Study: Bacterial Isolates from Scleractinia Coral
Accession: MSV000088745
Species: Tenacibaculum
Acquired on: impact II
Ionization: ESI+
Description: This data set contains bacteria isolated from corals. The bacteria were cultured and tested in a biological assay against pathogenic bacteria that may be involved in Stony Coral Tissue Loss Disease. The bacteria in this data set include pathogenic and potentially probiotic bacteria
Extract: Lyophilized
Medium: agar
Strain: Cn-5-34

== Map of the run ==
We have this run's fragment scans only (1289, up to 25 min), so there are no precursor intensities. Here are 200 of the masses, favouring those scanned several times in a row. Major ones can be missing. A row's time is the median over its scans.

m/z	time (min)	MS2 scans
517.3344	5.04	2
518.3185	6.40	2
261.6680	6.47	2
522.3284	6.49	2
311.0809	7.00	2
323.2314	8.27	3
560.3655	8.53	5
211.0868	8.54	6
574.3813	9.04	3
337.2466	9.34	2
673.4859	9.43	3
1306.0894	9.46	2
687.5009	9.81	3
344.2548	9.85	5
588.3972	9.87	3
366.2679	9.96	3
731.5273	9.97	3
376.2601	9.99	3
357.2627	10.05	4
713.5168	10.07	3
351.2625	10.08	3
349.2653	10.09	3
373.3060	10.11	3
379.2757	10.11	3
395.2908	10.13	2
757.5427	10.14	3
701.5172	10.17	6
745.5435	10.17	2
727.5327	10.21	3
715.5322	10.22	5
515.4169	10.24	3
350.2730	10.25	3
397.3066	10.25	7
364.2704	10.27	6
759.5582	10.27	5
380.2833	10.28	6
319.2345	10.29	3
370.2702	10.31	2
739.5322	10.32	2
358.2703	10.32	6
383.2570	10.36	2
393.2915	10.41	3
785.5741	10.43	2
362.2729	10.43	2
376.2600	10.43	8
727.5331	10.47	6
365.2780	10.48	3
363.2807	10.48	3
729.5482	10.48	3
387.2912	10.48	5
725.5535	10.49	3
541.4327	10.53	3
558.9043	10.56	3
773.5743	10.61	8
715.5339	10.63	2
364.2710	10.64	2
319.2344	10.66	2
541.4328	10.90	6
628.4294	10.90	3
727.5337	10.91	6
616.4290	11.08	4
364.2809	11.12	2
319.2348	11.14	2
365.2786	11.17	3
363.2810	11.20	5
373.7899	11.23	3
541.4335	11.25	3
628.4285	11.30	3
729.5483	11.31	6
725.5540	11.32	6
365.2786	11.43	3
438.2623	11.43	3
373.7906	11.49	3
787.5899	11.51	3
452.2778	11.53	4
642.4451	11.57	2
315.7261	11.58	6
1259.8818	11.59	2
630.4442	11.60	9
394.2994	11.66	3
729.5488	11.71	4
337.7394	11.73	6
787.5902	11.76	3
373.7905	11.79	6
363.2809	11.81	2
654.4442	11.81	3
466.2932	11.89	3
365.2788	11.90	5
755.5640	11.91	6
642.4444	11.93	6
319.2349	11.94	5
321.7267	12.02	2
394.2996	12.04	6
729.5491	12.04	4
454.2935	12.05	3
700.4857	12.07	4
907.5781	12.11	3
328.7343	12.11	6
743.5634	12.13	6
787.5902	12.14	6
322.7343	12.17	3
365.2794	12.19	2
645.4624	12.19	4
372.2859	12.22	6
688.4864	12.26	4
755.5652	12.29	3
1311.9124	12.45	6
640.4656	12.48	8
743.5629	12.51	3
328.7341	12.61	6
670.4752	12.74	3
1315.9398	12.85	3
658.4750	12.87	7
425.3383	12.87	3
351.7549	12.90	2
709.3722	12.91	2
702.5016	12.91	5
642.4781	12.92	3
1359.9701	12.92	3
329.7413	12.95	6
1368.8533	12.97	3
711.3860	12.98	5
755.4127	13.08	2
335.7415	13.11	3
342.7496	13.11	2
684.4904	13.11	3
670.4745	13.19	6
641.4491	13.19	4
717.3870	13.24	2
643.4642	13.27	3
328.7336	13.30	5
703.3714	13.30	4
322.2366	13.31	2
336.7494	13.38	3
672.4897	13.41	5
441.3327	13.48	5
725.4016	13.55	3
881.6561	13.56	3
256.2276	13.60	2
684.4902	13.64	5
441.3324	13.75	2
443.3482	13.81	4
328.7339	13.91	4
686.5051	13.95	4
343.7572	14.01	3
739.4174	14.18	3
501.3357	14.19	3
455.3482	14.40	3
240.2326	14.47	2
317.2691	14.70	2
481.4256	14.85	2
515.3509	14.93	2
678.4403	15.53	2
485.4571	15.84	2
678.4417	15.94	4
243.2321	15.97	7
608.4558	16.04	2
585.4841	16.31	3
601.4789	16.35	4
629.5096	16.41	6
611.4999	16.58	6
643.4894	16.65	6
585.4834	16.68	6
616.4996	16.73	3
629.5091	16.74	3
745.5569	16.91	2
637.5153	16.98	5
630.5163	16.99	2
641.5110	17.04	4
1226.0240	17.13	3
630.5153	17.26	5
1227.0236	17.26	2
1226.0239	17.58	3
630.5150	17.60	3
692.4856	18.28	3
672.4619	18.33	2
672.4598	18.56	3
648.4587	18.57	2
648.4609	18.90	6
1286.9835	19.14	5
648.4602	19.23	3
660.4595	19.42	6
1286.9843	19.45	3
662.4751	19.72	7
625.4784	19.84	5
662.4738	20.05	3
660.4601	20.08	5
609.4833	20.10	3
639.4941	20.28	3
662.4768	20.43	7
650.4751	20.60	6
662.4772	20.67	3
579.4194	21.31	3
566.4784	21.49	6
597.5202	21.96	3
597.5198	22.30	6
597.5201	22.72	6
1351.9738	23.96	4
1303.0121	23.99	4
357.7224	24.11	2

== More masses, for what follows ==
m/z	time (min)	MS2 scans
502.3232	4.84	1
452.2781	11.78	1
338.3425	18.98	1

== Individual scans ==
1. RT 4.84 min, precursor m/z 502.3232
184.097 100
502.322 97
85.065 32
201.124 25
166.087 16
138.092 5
[M+H]+ of C23H43N5O7, probably NCCCCCN(O)C(=O)CCC(=O)NCCCCCN(O)C(=O)CCC(=O)NCCCCC=O. Confidence 0.70.
Ranked candidates for C23H43N5O7 [M+H]+: NCCCCCN(O)C(=O)CCC(=O)NCCCCCN(O)C(=O)CCC(=O)NCCCCC=O: 0.70; other: 0.30
Peaks: m/z 502.322 C23H44N5O7+ (precursor); m/z 184.097 C9H14NO3+; m/z 166.087 C9H12NO2+; m/z 138.092 C8H12NO+; m/z 85.065 C5H9O+

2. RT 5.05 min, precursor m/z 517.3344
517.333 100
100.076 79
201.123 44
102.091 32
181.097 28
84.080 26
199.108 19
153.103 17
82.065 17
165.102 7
[M+H]+ of C23H44N6O7; a weak lead is abloxime / IC202C, NCCCCCN(O)C(=O)CCC(=O)NCCCCCN(O)C(=O)CCC(=O)NCCCCC=NO or something close to it. Confidence 0.63.
Ranked candidates for C23H44N6O7 [M+H]+: abloxime / IC202C, NCCCCCN(O)C(=O)CCC(=O)NCCCCCN(O)C(=O)CCC(=O)NCCCCC=NO: 0.20; other: 0.80
Peaks: m/z 517.333 C23H45N6O7+ (precursor); m/z 199.108 C9H15N2O3+; m/z 181.097 C9H13N2O2+; m/z 153.103 C8H13N2O+; m/z 102.091 C5H12NO+; m/z 100.076 C5H10NO+; m/z 84.080 C5H10N+; m/z 82.065 C5H8N+

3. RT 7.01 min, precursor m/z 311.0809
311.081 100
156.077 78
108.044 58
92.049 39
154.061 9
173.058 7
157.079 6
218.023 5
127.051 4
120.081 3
Sulfadimethoxine, C12H14N4O4S, [M+H]+, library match (level 2). SMILES c1cc(S(=O)(=O)Nc2cc(OC)nc(OC)n2)ccc1N.
Peaks: m/z 311.081 C12H15N4O4S+ (precursor); m/z 218.023 C6H8N3O4S+ (C6H7N lost); m/z 156.077 C6H10N3O2+ (C6H5NO2S lost); m/z 154.061 C6H8N3O2+ (C6H7NO2S lost); m/z 127.051 C5H7N2O2+ (C7H8N2O2S lost); m/z 108.044 C6H6NO+; m/z 92.049 C6H6N+

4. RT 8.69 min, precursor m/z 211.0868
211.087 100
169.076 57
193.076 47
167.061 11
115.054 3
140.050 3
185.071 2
1-acetyl beta carboline, CC(=O)c1nccc2c1[nH]c1ccccc12; C13H10N2O, [M+H]+. No standard was run. Confidence 0.92. Likely class: Harmala alkaloids.
Ranked candidates for C13H10N2O [M+H]+: 1-acetyl beta carboline, CC(=O)c1nccc2c1[nH]c1ccccc12: 0.92; other: 0.08
Peaks: m/z 211.087 C13H11N2O+ (precursor); m/z 193.076 C13H9N2+ (H2O lost); m/z 185.071 C11H9N2O+ (C2H2 lost); m/z 169.076 C11H9N2+ (C2H2O lost); m/z 167.061 C11H7N2+ (C2H4O lost); m/z 140.050 C10H6N+ (C3H5NO lost); m/z 115.054 C9H7+ (C4H4N2O lost)

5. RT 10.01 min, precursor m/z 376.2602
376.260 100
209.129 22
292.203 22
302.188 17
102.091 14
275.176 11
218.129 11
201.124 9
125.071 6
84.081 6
[M+H]+ of C21H33N3O3; a weak lead is CC(C)(C)C(=O)Nc1cc(NC(=O)C(C)(C)C)cc(NC(=O)C(C)(C)C)c1 or something close to it. Confidence 0.52. Likely class: Benzene and substituted derivatives.
Ranked candidates for C21H33N3O3 [M+H]+: CC(C)(C)C(=O)Nc1cc(NC(=O)C(C)(C)C)cc(NC(=O)C(C)(C)C)c1: 0.38; N-[3,5-bis(2-methylbutanoylamino)phenyl]-2-methylbutanamide, CCC(C)C(=O)Nc1cc(NC(=O)C(C)CC)cc(NC(=O)C(C)CC)c1: 0.11; other: 0.51
Peaks: m/z 376.260 C21H34N3O3+ (precursor); m/z 292.203 C16H26N3O2+ (C5H8O lost); m/z 275.176 C16H23N2O2+ (C5H11NO lost); m/z 218.129 C12H16N3O+ (C9H18O2 lost); m/z 209.129 C11H17N2O2+ (C10H17NO lost); m/z 125.071 C6H9N2O+; m/z 102.091 C5H12NO+; m/z 84.081 C5H10N+

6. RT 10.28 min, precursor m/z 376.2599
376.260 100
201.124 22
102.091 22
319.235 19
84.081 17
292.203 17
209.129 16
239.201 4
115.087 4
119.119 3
C21H34N3O3+; most likely C21H33N3O3 as [M+H]+. No structure assigned. Confidence 0.87.
Ranked candidates for C21H33N3O3 [M+H]+: CC(C)(C)C(=O)Nc1cc(NC(=O)C(C)(C)C)cc(NC(=O)C(C)(C)C)c1: 0.57; CC(C)CC(=O)N1CCC(Oc2nc(C(C)C)nc3c2CCOCC3)CC1: 0.03; other: 0.40
Peaks: m/z 376.260 C21H34N3O3+ (precursor); m/z 239.201 C15H27O2+ (C6H7N3O lost); m/z 209.129 C11H17N2O2+ (C10H17NO lost); m/z 119.119 C5H15N2O+; m/z 115.087 C5H11N2O+; m/z 102.091 C5H12NO+; m/z 84.081 C5H10N+

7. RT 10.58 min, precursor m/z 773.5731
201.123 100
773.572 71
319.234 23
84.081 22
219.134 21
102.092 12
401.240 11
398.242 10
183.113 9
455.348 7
C39H77N6O9+; most likely C39H76N6O9 as [M+H]+. No structure assigned. Confidence 0.89. Likely class: Fatty Acyls.
Ranked candidates for C39H76N6O9 [M+H]+: NCCCCCN(O)C(=O)CCC(=O)NCCCCCN(O)C(=O)CCC(=O)NCCCCCN(O)C(=O)CCCCCCCCCCCCCCCO (in silico): 0.16; other: 0.84
Peaks: m/z 773.572 C39H77N6O9+ (precursor); m/z 455.348 C25H47N2O5+; m/z 401.240 C18H33N4O6+; m/z 319.234 C14H31N4O4+; m/z 183.113 C9H15N2O2+; m/z 102.092 C5H12NO+; m/z 84.081 C5H10N+

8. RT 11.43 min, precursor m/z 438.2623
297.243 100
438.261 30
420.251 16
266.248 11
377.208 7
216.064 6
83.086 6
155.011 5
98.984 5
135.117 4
lysophosphatidylethanolamine; LPE 15:1; C20H40NO7P; [M+H]+.
Peaks: m/z 438.261 C20H41NO7P+ (precursor); m/z 420.251 C20H39NO6P+ (H2O lost); m/z 377.208 C18H34O6P+ (C2H7NO lost); m/z 297.243 C18H33O3+ (C2H8NO4P lost); m/z 266.248 C17H32NO+ (C3H9O6P lost); m/z 216.064 C5H15NO6P+; m/z 155.011 C3H8O5P+; m/z 135.117 C10H15+; m/z 98.984 H4O4P+; m/z 83.086 C6H11+

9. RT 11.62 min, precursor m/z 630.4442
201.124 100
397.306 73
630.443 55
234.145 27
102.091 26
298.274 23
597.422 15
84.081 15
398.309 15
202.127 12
C31H60N5O8+; most likely C31H59N5O8 as [M+H]+. No structure assigned. Confidence 0.99. Likely class: Fatty Acyls.
Ranked candidates for C31H59N5O8 [M+H]+: CC(C)CCCCCCCCCC(=O)N(O)CCCCCNC(=O)CCC(=O)N(O)CCCCCNC(=O)CCC(=O)NO (in silico): 0.14; CCCCCCCCCCCCC(=O)N(O)CCCCCNC(=O)CCC(=O)N(O)CCCCCNC(=O)CCC(=O)NO (in silico): 0.07; other: 0.79
Peaks: m/z 630.443 C31H60N5O8+ (precursor); m/z 397.306 C22H41N2O4+; m/z 298.274 C18H36NO2+; m/z 234.145 C9H20N3O4+; m/z 102.091 C5H12NO+; m/z 84.081 C5H10N+

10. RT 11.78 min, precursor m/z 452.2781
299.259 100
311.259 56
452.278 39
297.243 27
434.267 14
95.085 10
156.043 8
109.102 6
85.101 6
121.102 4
[M+H]+ of LPE 16:1, C21H42NO7P (rule-based lipid annotation). The chain is known only by its carbons and double bonds.
Peaks: m/z 452.278 C21H43NO7P+ (precursor); m/z 434.267 C21H41NO6P+ (H2O lost); m/z 311.259 C19H35O3+ (C2H8NO4P lost); m/z 299.259 C18H35O3+ (C3H8NO4P lost); m/z 297.243 C18H33O3+ (C3H10NO4P lost); m/z 156.043 C10H6NO+; m/z 109.102 C8H13+; m/z 95.085 C7H11+; m/z 85.101 C6H13+

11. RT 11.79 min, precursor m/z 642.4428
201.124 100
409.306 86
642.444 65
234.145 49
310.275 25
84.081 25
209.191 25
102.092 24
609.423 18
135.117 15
C32H60N5O8+; most likely C32H59N5O8 as [M+H]+. No structure assigned. Confidence 0.93.
Ranked candidates for C32H59N5O8 [M+H]+: CC(C)CCCCCCCCC=CC(=O)N(O)CCCCCNC(=O)CCC(=O)N(O)CCCCCNC(=O)CCC(=O)NO (in silico): 0.08; CCCCCCCCCCCC=CC(=O)N(O)CCCCCNC(=O)CCC(=O)N(O)CCCCCNC(=O)CCC(=O)NO (in silico): 0.05; other: 0.87
Peaks: m/z 642.444 C32H60N5O8+ (precursor); m/z 409.306 C23H41N2O4+; m/z 310.275 C19H36NO2+; m/z 234.145 C9H20N3O4+; m/z 209.191 C14H25O+; m/z 135.117 C10H15+; m/z 102.092 C5H12NO+; m/z 84.081 C5H10N+

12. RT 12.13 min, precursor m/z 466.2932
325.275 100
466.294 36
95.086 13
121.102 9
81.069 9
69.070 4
[M+H]+ of LPE 17:1, C22H44NO7P (rule-based lipid annotation).
Peaks: m/z 466.294 C22H45NO7P+ (precursor); m/z 325.275 C20H37O3+ (C2H8NO4P lost); m/z 95.086 C7H11+; m/z 81.069 C6H9+; m/z 69.070 C5H9+

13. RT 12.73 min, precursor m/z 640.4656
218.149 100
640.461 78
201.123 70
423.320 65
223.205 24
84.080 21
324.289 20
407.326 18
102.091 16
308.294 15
C33H62N5O7+; most likely C33H61N5O7 as [M+H]+. No structure assigned. Confidence 0.81.
Ranked candidates for C33H61N5O7 [M+H]+: CC(C)CCCCCCCCCC=CC(=O)N(O)CCCCCNC(=O)CCC(=O)N(O)CCCCCNC(=O)CCC(N)=O (in silico): 0.14; CCCCCCCCCCCCC=CC(=O)N(O)CCCCCNC(=O)CCC(=O)N(O)CCCCCNC(=O)CCC(N)=O (in silico): 0.03; other: 0.83
Peaks: m/z 640.461 C33H62N5O7+ (precursor); m/z 407.326 C24H43N2O3+; m/z 324.289 C20H38NO2+; m/z 308.294 C20H38NO+; m/z 223.205 C15H27O+; m/z 218.149 C9H20N3O3+; m/z 102.091 C5H12NO+; m/z 84.080 C5H10N+

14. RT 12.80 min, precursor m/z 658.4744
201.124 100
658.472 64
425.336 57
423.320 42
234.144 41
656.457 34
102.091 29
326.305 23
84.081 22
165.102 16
[M+H]+ of C33H63N5O8; a weak lead is Tenacibactin M, CC(C)CCCCCCCCCCCC(=O)N(O)CCCCCNC(=O)CCC(=O)N(O)CCCCCNC(=O)CCC(=O)NO or something close to it. Confidence 0.51. Likely class: Fatty Acyls.
Ranked candidates for C33H63N5O8 [M+H]+: Tenacibactin M, CC(C)CCCCCCCCCCCC(=O)N(O)CCCCCNC(=O)CCC(=O)N(O)CCCCCNC(=O)CCC(=O)NO: 0.35; other: 0.65
Peaks: m/z 658.472 C33H64N5O8+ (precursor); m/z 423.320 C24H43N2O4+; m/z 326.305 C20H40NO2+; m/z 234.144 C9H20N3O4+; m/z 102.091 C5H12NO+; m/z 84.081 C5H10N+

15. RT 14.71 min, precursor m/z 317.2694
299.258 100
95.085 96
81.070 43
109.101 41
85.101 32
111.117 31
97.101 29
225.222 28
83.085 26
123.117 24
Lipid MG 15:0 (C18H36O4, [M+H]+); chains and positions are not fixed. Confidence 0.97.
Peaks: m/z 299.258 C18H35O3+ (H2O lost); m/z 225.222 C15H29O+ (C3H8O3 lost); m/z 123.117 C9H15+; m/z 111.117 C8H15+; m/z 109.101 C8H13+; m/z 97.101 C7H13+; m/z 95.085 C7H11+; m/z 85.101 C6H13+; m/z 83.085 C6H11+; m/z 81.070 C6H9+

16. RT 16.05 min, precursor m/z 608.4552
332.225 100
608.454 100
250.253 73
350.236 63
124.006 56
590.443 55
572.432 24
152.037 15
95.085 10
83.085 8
[M+H]+ of C32H65NO7S; a weak lead is RIF-1, CC(C)CCCCCCCCCCC(O)C(=O)NC(CS(=O)(=O)O)C(O)CC(O)CCCCCCCCCC(C)C or something close to it. Confidence 0.50.
Ranked candidates for C32H65NO7S [M+H]+: RIF-1, CC(C)CCCCCCCCCCC(O)C(=O)NC(CS(=O)(=O)O)C(O)CC(O)CCCCCCCCCC(C)C: 0.38; other: 0.62
Peaks: m/z 608.454 C32H66NO7S+ (precursor); m/z 590.443 C32H64NO6S+ (H2O lost); m/z 572.432 C32H62NO5S+ (2 H2O lost); m/z 350.236 C17H36NO4S+; m/z 332.225 C17H34NO3S+; m/z 250.253 C17H32N+; m/z 152.037 C4H10NO3S+; m/z 124.006 C2H6NO3S+; m/z 95.085 C7H11+; m/z 83.085 C6H11+

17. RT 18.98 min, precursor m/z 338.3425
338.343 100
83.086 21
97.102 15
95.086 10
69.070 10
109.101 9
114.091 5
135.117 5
A weak lead: FA 22:1 amide, C22H43NO, [M+H]+. Confidence 0.52.
Peaks: m/z 338.343 C22H44NO+ (precursor); m/z 135.117 C10H15+; m/z 114.091 C6H12NO+; m/z 109.101 C8H13+; m/z 97.102 C7H13+; m/z 95.086 C7H11+; m/z 83.086 C6H11+; m/z 69.070 C5H9+

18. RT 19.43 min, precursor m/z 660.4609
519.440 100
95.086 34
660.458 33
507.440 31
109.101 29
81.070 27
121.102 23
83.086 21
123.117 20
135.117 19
Level 3: PE 30:2 | C35H66NO8P | [M+H]+.
Peaks: m/z 660.458 C35H67NO8P+ (precursor); m/z 519.440 C33H59O4+ (C2H8NO4P lost); m/z 507.440 C32H59O4+ (C3H8NO4P lost); m/z 135.117 C10H15+; m/z 123.117 C9H15+; m/z 121.102 C9H13+; m/z 109.101 C8H13+; m/z 95.086 C7H11+; m/z 83.086 C6H11+; m/z 81.070 C6H9+

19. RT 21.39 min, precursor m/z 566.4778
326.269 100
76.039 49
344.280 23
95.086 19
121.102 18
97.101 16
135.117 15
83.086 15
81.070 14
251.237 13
C34H64NO5+; most likely C34H63NO5 as [M+H]+. No structure assigned. Confidence 0.99. Likely class: Carboxylic acids and derivatives.
Ranked candidates for C34H63NO5 [M+H]+: CC(C)CCCCCCCC=CCCC(=O)OC(CCCCCCCCCCCC(C)C)CC(=O)NCC(=O)O: 0.19; CCCCCC=CCCCCCCCC(=O)OC(CCCCCCCC)CCCCCCCC(=O)NCC(=O)O: 0.06; other: 0.75
Peaks: m/z 344.280 C19H38NO4+; m/z 326.269 C19H36NO3+; m/z 251.237 C17H31O+; m/z 135.117 C10H15+; m/z 121.102 C9H13+; m/z 97.101 C7H13+; m/z 95.086 C7H11+; m/z 83.086 C6H11+; m/z 81.070 C6H9+; m/z 76.039 C2H6NO2+

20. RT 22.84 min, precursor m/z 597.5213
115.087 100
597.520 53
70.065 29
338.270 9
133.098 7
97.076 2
C35H69N2O5+; most likely C35H68N2O5 as [M+H]+. No structure assigned. Confidence 0.98. Likely class: Carboxylic acids and derivatives.
Ranked candidates for C35H68N2O5 [M+H]+: 5-amino-2-(9-dodecanoyloxyoctadecanoylamino)pentanoic acid, CCCCCCCCCCCC(=O)OC(CCCCCCCCC)CCCCCCCC(=O)NC(CCCN)C(=O)O: 0.13; 5-amino-2-(9-decanoyloxyicosanoylamino)pentanoic acid, CCCCCCCCCCCC(CCCCCCCC(=O)NC(CCCN)C(=O)O)OC(=O)CCCCCCCCC: 0.12; 5-amino-2-(9-undecanoyloxynonadecanoylamino)pentanoic acid, CCCCCCCCCCC(=O)OC(CCCCCCCCCC)CCCCCCCC(=O)NC(CCCN)C(=O)O: 0.11; CCCCCCCCCCCCCCCC(=O)OC(CCCCCC)CCCCCCC(=O)NC(CCCN)C(=O)O: 0.04; other: 0.60
Peaks: m/z 597.520 C35H69N2O5+ (precursor); m/z 338.270 C20H36NO3+; m/z 133.098 C5H13N2O2+; m/z 115.087 C5H11N2O+; m/z 70.065 C4H8N+

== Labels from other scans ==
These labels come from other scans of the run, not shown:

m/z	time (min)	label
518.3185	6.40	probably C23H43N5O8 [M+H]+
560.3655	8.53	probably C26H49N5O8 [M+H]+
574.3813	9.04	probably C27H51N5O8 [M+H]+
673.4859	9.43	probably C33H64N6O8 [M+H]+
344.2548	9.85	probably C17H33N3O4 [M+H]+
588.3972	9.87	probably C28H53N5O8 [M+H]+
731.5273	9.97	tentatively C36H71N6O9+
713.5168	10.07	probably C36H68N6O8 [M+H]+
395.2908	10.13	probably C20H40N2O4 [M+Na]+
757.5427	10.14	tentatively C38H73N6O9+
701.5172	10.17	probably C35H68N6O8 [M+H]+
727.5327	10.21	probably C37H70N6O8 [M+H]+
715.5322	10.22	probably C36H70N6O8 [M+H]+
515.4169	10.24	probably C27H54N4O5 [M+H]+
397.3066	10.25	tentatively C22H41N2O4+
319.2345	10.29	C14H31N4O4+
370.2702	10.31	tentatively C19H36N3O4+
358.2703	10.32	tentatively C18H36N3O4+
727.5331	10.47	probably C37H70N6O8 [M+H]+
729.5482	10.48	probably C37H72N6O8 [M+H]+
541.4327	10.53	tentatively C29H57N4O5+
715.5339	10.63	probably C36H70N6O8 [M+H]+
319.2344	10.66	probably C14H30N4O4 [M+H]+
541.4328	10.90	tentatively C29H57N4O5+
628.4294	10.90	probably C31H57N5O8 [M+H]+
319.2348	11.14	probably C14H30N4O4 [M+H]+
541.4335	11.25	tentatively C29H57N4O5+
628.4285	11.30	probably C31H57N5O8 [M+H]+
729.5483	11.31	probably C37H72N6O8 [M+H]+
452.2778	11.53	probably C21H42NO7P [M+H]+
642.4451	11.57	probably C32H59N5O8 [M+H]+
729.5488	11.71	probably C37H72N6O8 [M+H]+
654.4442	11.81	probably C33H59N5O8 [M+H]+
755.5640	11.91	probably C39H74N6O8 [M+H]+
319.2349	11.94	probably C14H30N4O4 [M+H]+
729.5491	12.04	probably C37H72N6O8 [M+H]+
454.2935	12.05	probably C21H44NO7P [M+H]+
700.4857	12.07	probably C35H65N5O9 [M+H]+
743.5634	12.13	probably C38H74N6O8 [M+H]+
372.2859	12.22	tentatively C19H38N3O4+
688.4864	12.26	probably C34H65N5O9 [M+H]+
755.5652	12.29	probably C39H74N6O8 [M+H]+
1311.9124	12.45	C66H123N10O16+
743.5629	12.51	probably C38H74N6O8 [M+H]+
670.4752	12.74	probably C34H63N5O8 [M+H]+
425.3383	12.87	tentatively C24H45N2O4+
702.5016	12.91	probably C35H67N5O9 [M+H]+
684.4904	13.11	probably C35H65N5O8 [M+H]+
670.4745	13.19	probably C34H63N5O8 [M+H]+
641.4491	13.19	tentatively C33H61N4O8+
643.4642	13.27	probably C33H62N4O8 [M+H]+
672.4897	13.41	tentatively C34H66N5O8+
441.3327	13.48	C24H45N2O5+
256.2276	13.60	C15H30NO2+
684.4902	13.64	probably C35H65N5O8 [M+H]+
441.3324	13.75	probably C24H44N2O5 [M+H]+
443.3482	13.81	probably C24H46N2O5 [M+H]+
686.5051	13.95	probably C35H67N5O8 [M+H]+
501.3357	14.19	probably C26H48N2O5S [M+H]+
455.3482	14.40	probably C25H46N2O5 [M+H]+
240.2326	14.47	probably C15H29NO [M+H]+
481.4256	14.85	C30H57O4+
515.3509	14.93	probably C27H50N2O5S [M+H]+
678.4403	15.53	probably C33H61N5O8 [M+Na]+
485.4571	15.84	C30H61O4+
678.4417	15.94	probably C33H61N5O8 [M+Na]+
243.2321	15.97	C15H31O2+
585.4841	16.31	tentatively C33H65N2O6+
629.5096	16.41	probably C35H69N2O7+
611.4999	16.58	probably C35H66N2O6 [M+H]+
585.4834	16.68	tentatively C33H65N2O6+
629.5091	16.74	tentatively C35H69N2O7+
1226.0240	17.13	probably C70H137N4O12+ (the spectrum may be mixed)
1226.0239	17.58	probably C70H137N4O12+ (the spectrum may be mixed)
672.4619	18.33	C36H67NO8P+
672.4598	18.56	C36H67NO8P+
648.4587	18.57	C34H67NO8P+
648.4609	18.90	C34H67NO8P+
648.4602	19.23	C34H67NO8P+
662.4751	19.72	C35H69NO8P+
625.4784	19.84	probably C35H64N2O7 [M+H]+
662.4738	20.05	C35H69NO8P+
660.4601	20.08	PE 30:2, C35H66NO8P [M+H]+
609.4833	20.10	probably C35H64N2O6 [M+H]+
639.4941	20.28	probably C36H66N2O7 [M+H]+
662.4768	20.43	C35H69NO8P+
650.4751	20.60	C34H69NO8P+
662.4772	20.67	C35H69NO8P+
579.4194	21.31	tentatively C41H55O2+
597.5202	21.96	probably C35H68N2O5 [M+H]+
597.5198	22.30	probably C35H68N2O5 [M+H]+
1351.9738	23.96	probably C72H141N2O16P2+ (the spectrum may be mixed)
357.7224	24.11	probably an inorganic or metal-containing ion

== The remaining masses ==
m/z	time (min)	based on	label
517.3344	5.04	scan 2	tentatively abloxime / IC202C or an isomer, C23H44N6O7 [M+H]+
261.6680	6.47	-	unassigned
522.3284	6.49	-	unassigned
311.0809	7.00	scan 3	putatively Sulfadimethoxine, C12H14N4O4S [M+H]+, often an added standard
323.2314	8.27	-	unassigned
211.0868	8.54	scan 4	1-acetyl beta carboline, C13H10N2O [M+H]+
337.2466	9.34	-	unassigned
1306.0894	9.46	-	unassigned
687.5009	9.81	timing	probably [2M+H]+ of the molecule that gives 344.2548 (C17H33N3O4)
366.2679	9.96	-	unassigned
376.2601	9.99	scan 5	tentatively CC(C)(C)C(=O)Nc1cc(NC(=O)C(C)(C)C)cc(NC(=O)C(C)(C)C)c1 or an isomer, C21H33N3O3 [M+H]+, usually a lab contaminant
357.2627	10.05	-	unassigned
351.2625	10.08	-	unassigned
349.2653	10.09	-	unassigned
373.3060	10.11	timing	probably [M+H]+ of the molecule that gives 395.2908 (C20H40N2O4)
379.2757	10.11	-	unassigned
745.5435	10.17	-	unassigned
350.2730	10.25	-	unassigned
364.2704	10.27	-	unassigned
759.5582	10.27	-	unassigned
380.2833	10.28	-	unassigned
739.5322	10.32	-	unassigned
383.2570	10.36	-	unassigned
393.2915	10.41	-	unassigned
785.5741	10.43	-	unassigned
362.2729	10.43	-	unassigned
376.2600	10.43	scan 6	probably C21H33N3O3 [M+H]+
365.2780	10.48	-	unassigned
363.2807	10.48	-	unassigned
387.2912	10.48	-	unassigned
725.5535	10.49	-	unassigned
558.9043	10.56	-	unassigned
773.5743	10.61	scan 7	probably C39H76N6O9 [M+H]+
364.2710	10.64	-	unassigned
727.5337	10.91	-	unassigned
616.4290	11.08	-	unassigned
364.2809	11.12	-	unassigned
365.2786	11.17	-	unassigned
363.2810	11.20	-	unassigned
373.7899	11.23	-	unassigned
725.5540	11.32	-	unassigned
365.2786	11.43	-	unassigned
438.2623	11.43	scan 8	LPE 15:1, C20H40NO7P [M+H]+
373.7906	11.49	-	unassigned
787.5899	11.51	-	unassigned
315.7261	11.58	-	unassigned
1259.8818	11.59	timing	probably [2M+H]+ of the molecule that gives 630.4442 (C31H59N5O8)
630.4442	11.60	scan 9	probably C31H59N5O8 [M+H]+
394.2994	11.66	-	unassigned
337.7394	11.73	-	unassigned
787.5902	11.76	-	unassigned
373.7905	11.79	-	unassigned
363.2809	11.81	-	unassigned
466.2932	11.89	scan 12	LPE 17:1, C22H44NO7P [M+H]+
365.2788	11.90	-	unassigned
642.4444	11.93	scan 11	probably C32H59N5O8 [M+H]+
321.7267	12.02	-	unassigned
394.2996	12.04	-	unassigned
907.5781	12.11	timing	probably [2M+H]+ of the molecule that gives 454.2935 (C21H44NO7P)
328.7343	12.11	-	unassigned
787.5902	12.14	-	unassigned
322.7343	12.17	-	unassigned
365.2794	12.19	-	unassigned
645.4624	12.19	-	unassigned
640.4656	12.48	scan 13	probably C33H61N5O7 [M+H]+
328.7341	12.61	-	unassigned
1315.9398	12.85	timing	probably [2M+H]+ of the molecule that gives 658.4750 (tentatively Tenacibactin M or an isomer)
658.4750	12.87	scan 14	tentatively Tenacibactin M or an isomer, C33H63N5O8 [M+H]+
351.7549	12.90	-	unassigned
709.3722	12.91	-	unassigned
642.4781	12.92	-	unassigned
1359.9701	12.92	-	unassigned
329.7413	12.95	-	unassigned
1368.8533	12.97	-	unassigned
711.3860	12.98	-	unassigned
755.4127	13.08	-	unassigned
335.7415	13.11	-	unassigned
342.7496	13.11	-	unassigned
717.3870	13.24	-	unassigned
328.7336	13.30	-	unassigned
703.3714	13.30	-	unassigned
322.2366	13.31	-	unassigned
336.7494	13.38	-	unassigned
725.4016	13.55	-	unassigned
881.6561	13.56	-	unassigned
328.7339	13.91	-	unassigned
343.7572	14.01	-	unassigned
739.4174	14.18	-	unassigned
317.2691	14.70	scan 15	MG 15:0, C18H36O4 [M+H]+
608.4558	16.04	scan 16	tentatively RIF-1 or an isomer, C32H65NO7S [M+H]+
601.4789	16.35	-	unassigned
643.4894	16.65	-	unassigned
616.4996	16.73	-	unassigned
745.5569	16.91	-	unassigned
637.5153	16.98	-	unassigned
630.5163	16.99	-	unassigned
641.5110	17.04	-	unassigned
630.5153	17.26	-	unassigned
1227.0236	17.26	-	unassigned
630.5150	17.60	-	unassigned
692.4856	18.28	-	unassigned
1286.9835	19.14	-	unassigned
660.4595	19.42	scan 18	PE 30:2, C35H66NO8P [M+H]+
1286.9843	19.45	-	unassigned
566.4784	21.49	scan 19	probably C34H63NO5 [M+H]+
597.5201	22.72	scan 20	probably C35H68N2O5 [M+H]+
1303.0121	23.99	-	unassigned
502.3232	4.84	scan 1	likely NCCCCCN(O)C(=O)CCC(=O)NCCCCCN(O)C(=O)CCC(=O)NCCCCC=O, C23H43N5O7 [M+H]+
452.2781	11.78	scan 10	LPE 16:1, C21H42NO7P [M+H]+
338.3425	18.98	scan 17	tentatively FA 22:1 amide, C22H43NO [M+H]+, usually a lab contaminant

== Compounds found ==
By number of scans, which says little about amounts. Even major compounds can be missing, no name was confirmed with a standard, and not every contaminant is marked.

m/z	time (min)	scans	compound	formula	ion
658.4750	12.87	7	tentatively Tenacibactin M or an isomer	C33H63N5O8	[M+H]+
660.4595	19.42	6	PE 30:2	C35H66NO8P	[M+H]+
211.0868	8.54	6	1-acetyl beta carboline	C13H10N2O	[M+H]+
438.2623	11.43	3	LPE 15:1	C20H40NO7P	[M+H]+
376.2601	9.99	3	tentatively CC(C)(C)C(=O)Nc1cc(NC(=O)C(C)(C)C)cc(NC(=O)C(C)(C)C)c1 or an isomer, usually a lab contaminant	C21H33N3O3	[M+H]+
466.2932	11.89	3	LPE 17:1	C22H44NO7P	[M+H]+
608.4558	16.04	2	tentatively RIF-1 or an isomer	C32H65NO7S	[M+H]+
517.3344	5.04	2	tentatively abloxime / IC202C or an isomer	C23H44N6O7	[M+H]+
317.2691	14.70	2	MG 15:0	C18H36O4	[M+H]+
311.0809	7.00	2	putatively Sulfadimethoxine, often an added standard	C12H14N4O4S	[M+H]+
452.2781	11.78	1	LPE 16:1	C21H42NO7P	[M+H]+
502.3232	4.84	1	likely NCCCCCN(O)C(=O)CCC(=O)NCCCCCN(O)C(=O)CCC(=O)NCCCCC=O	C23H43N5O7	[M+H]+
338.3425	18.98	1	tentatively FA 22:1 amide, usually a lab contaminant	C22H43NO	[M+H]+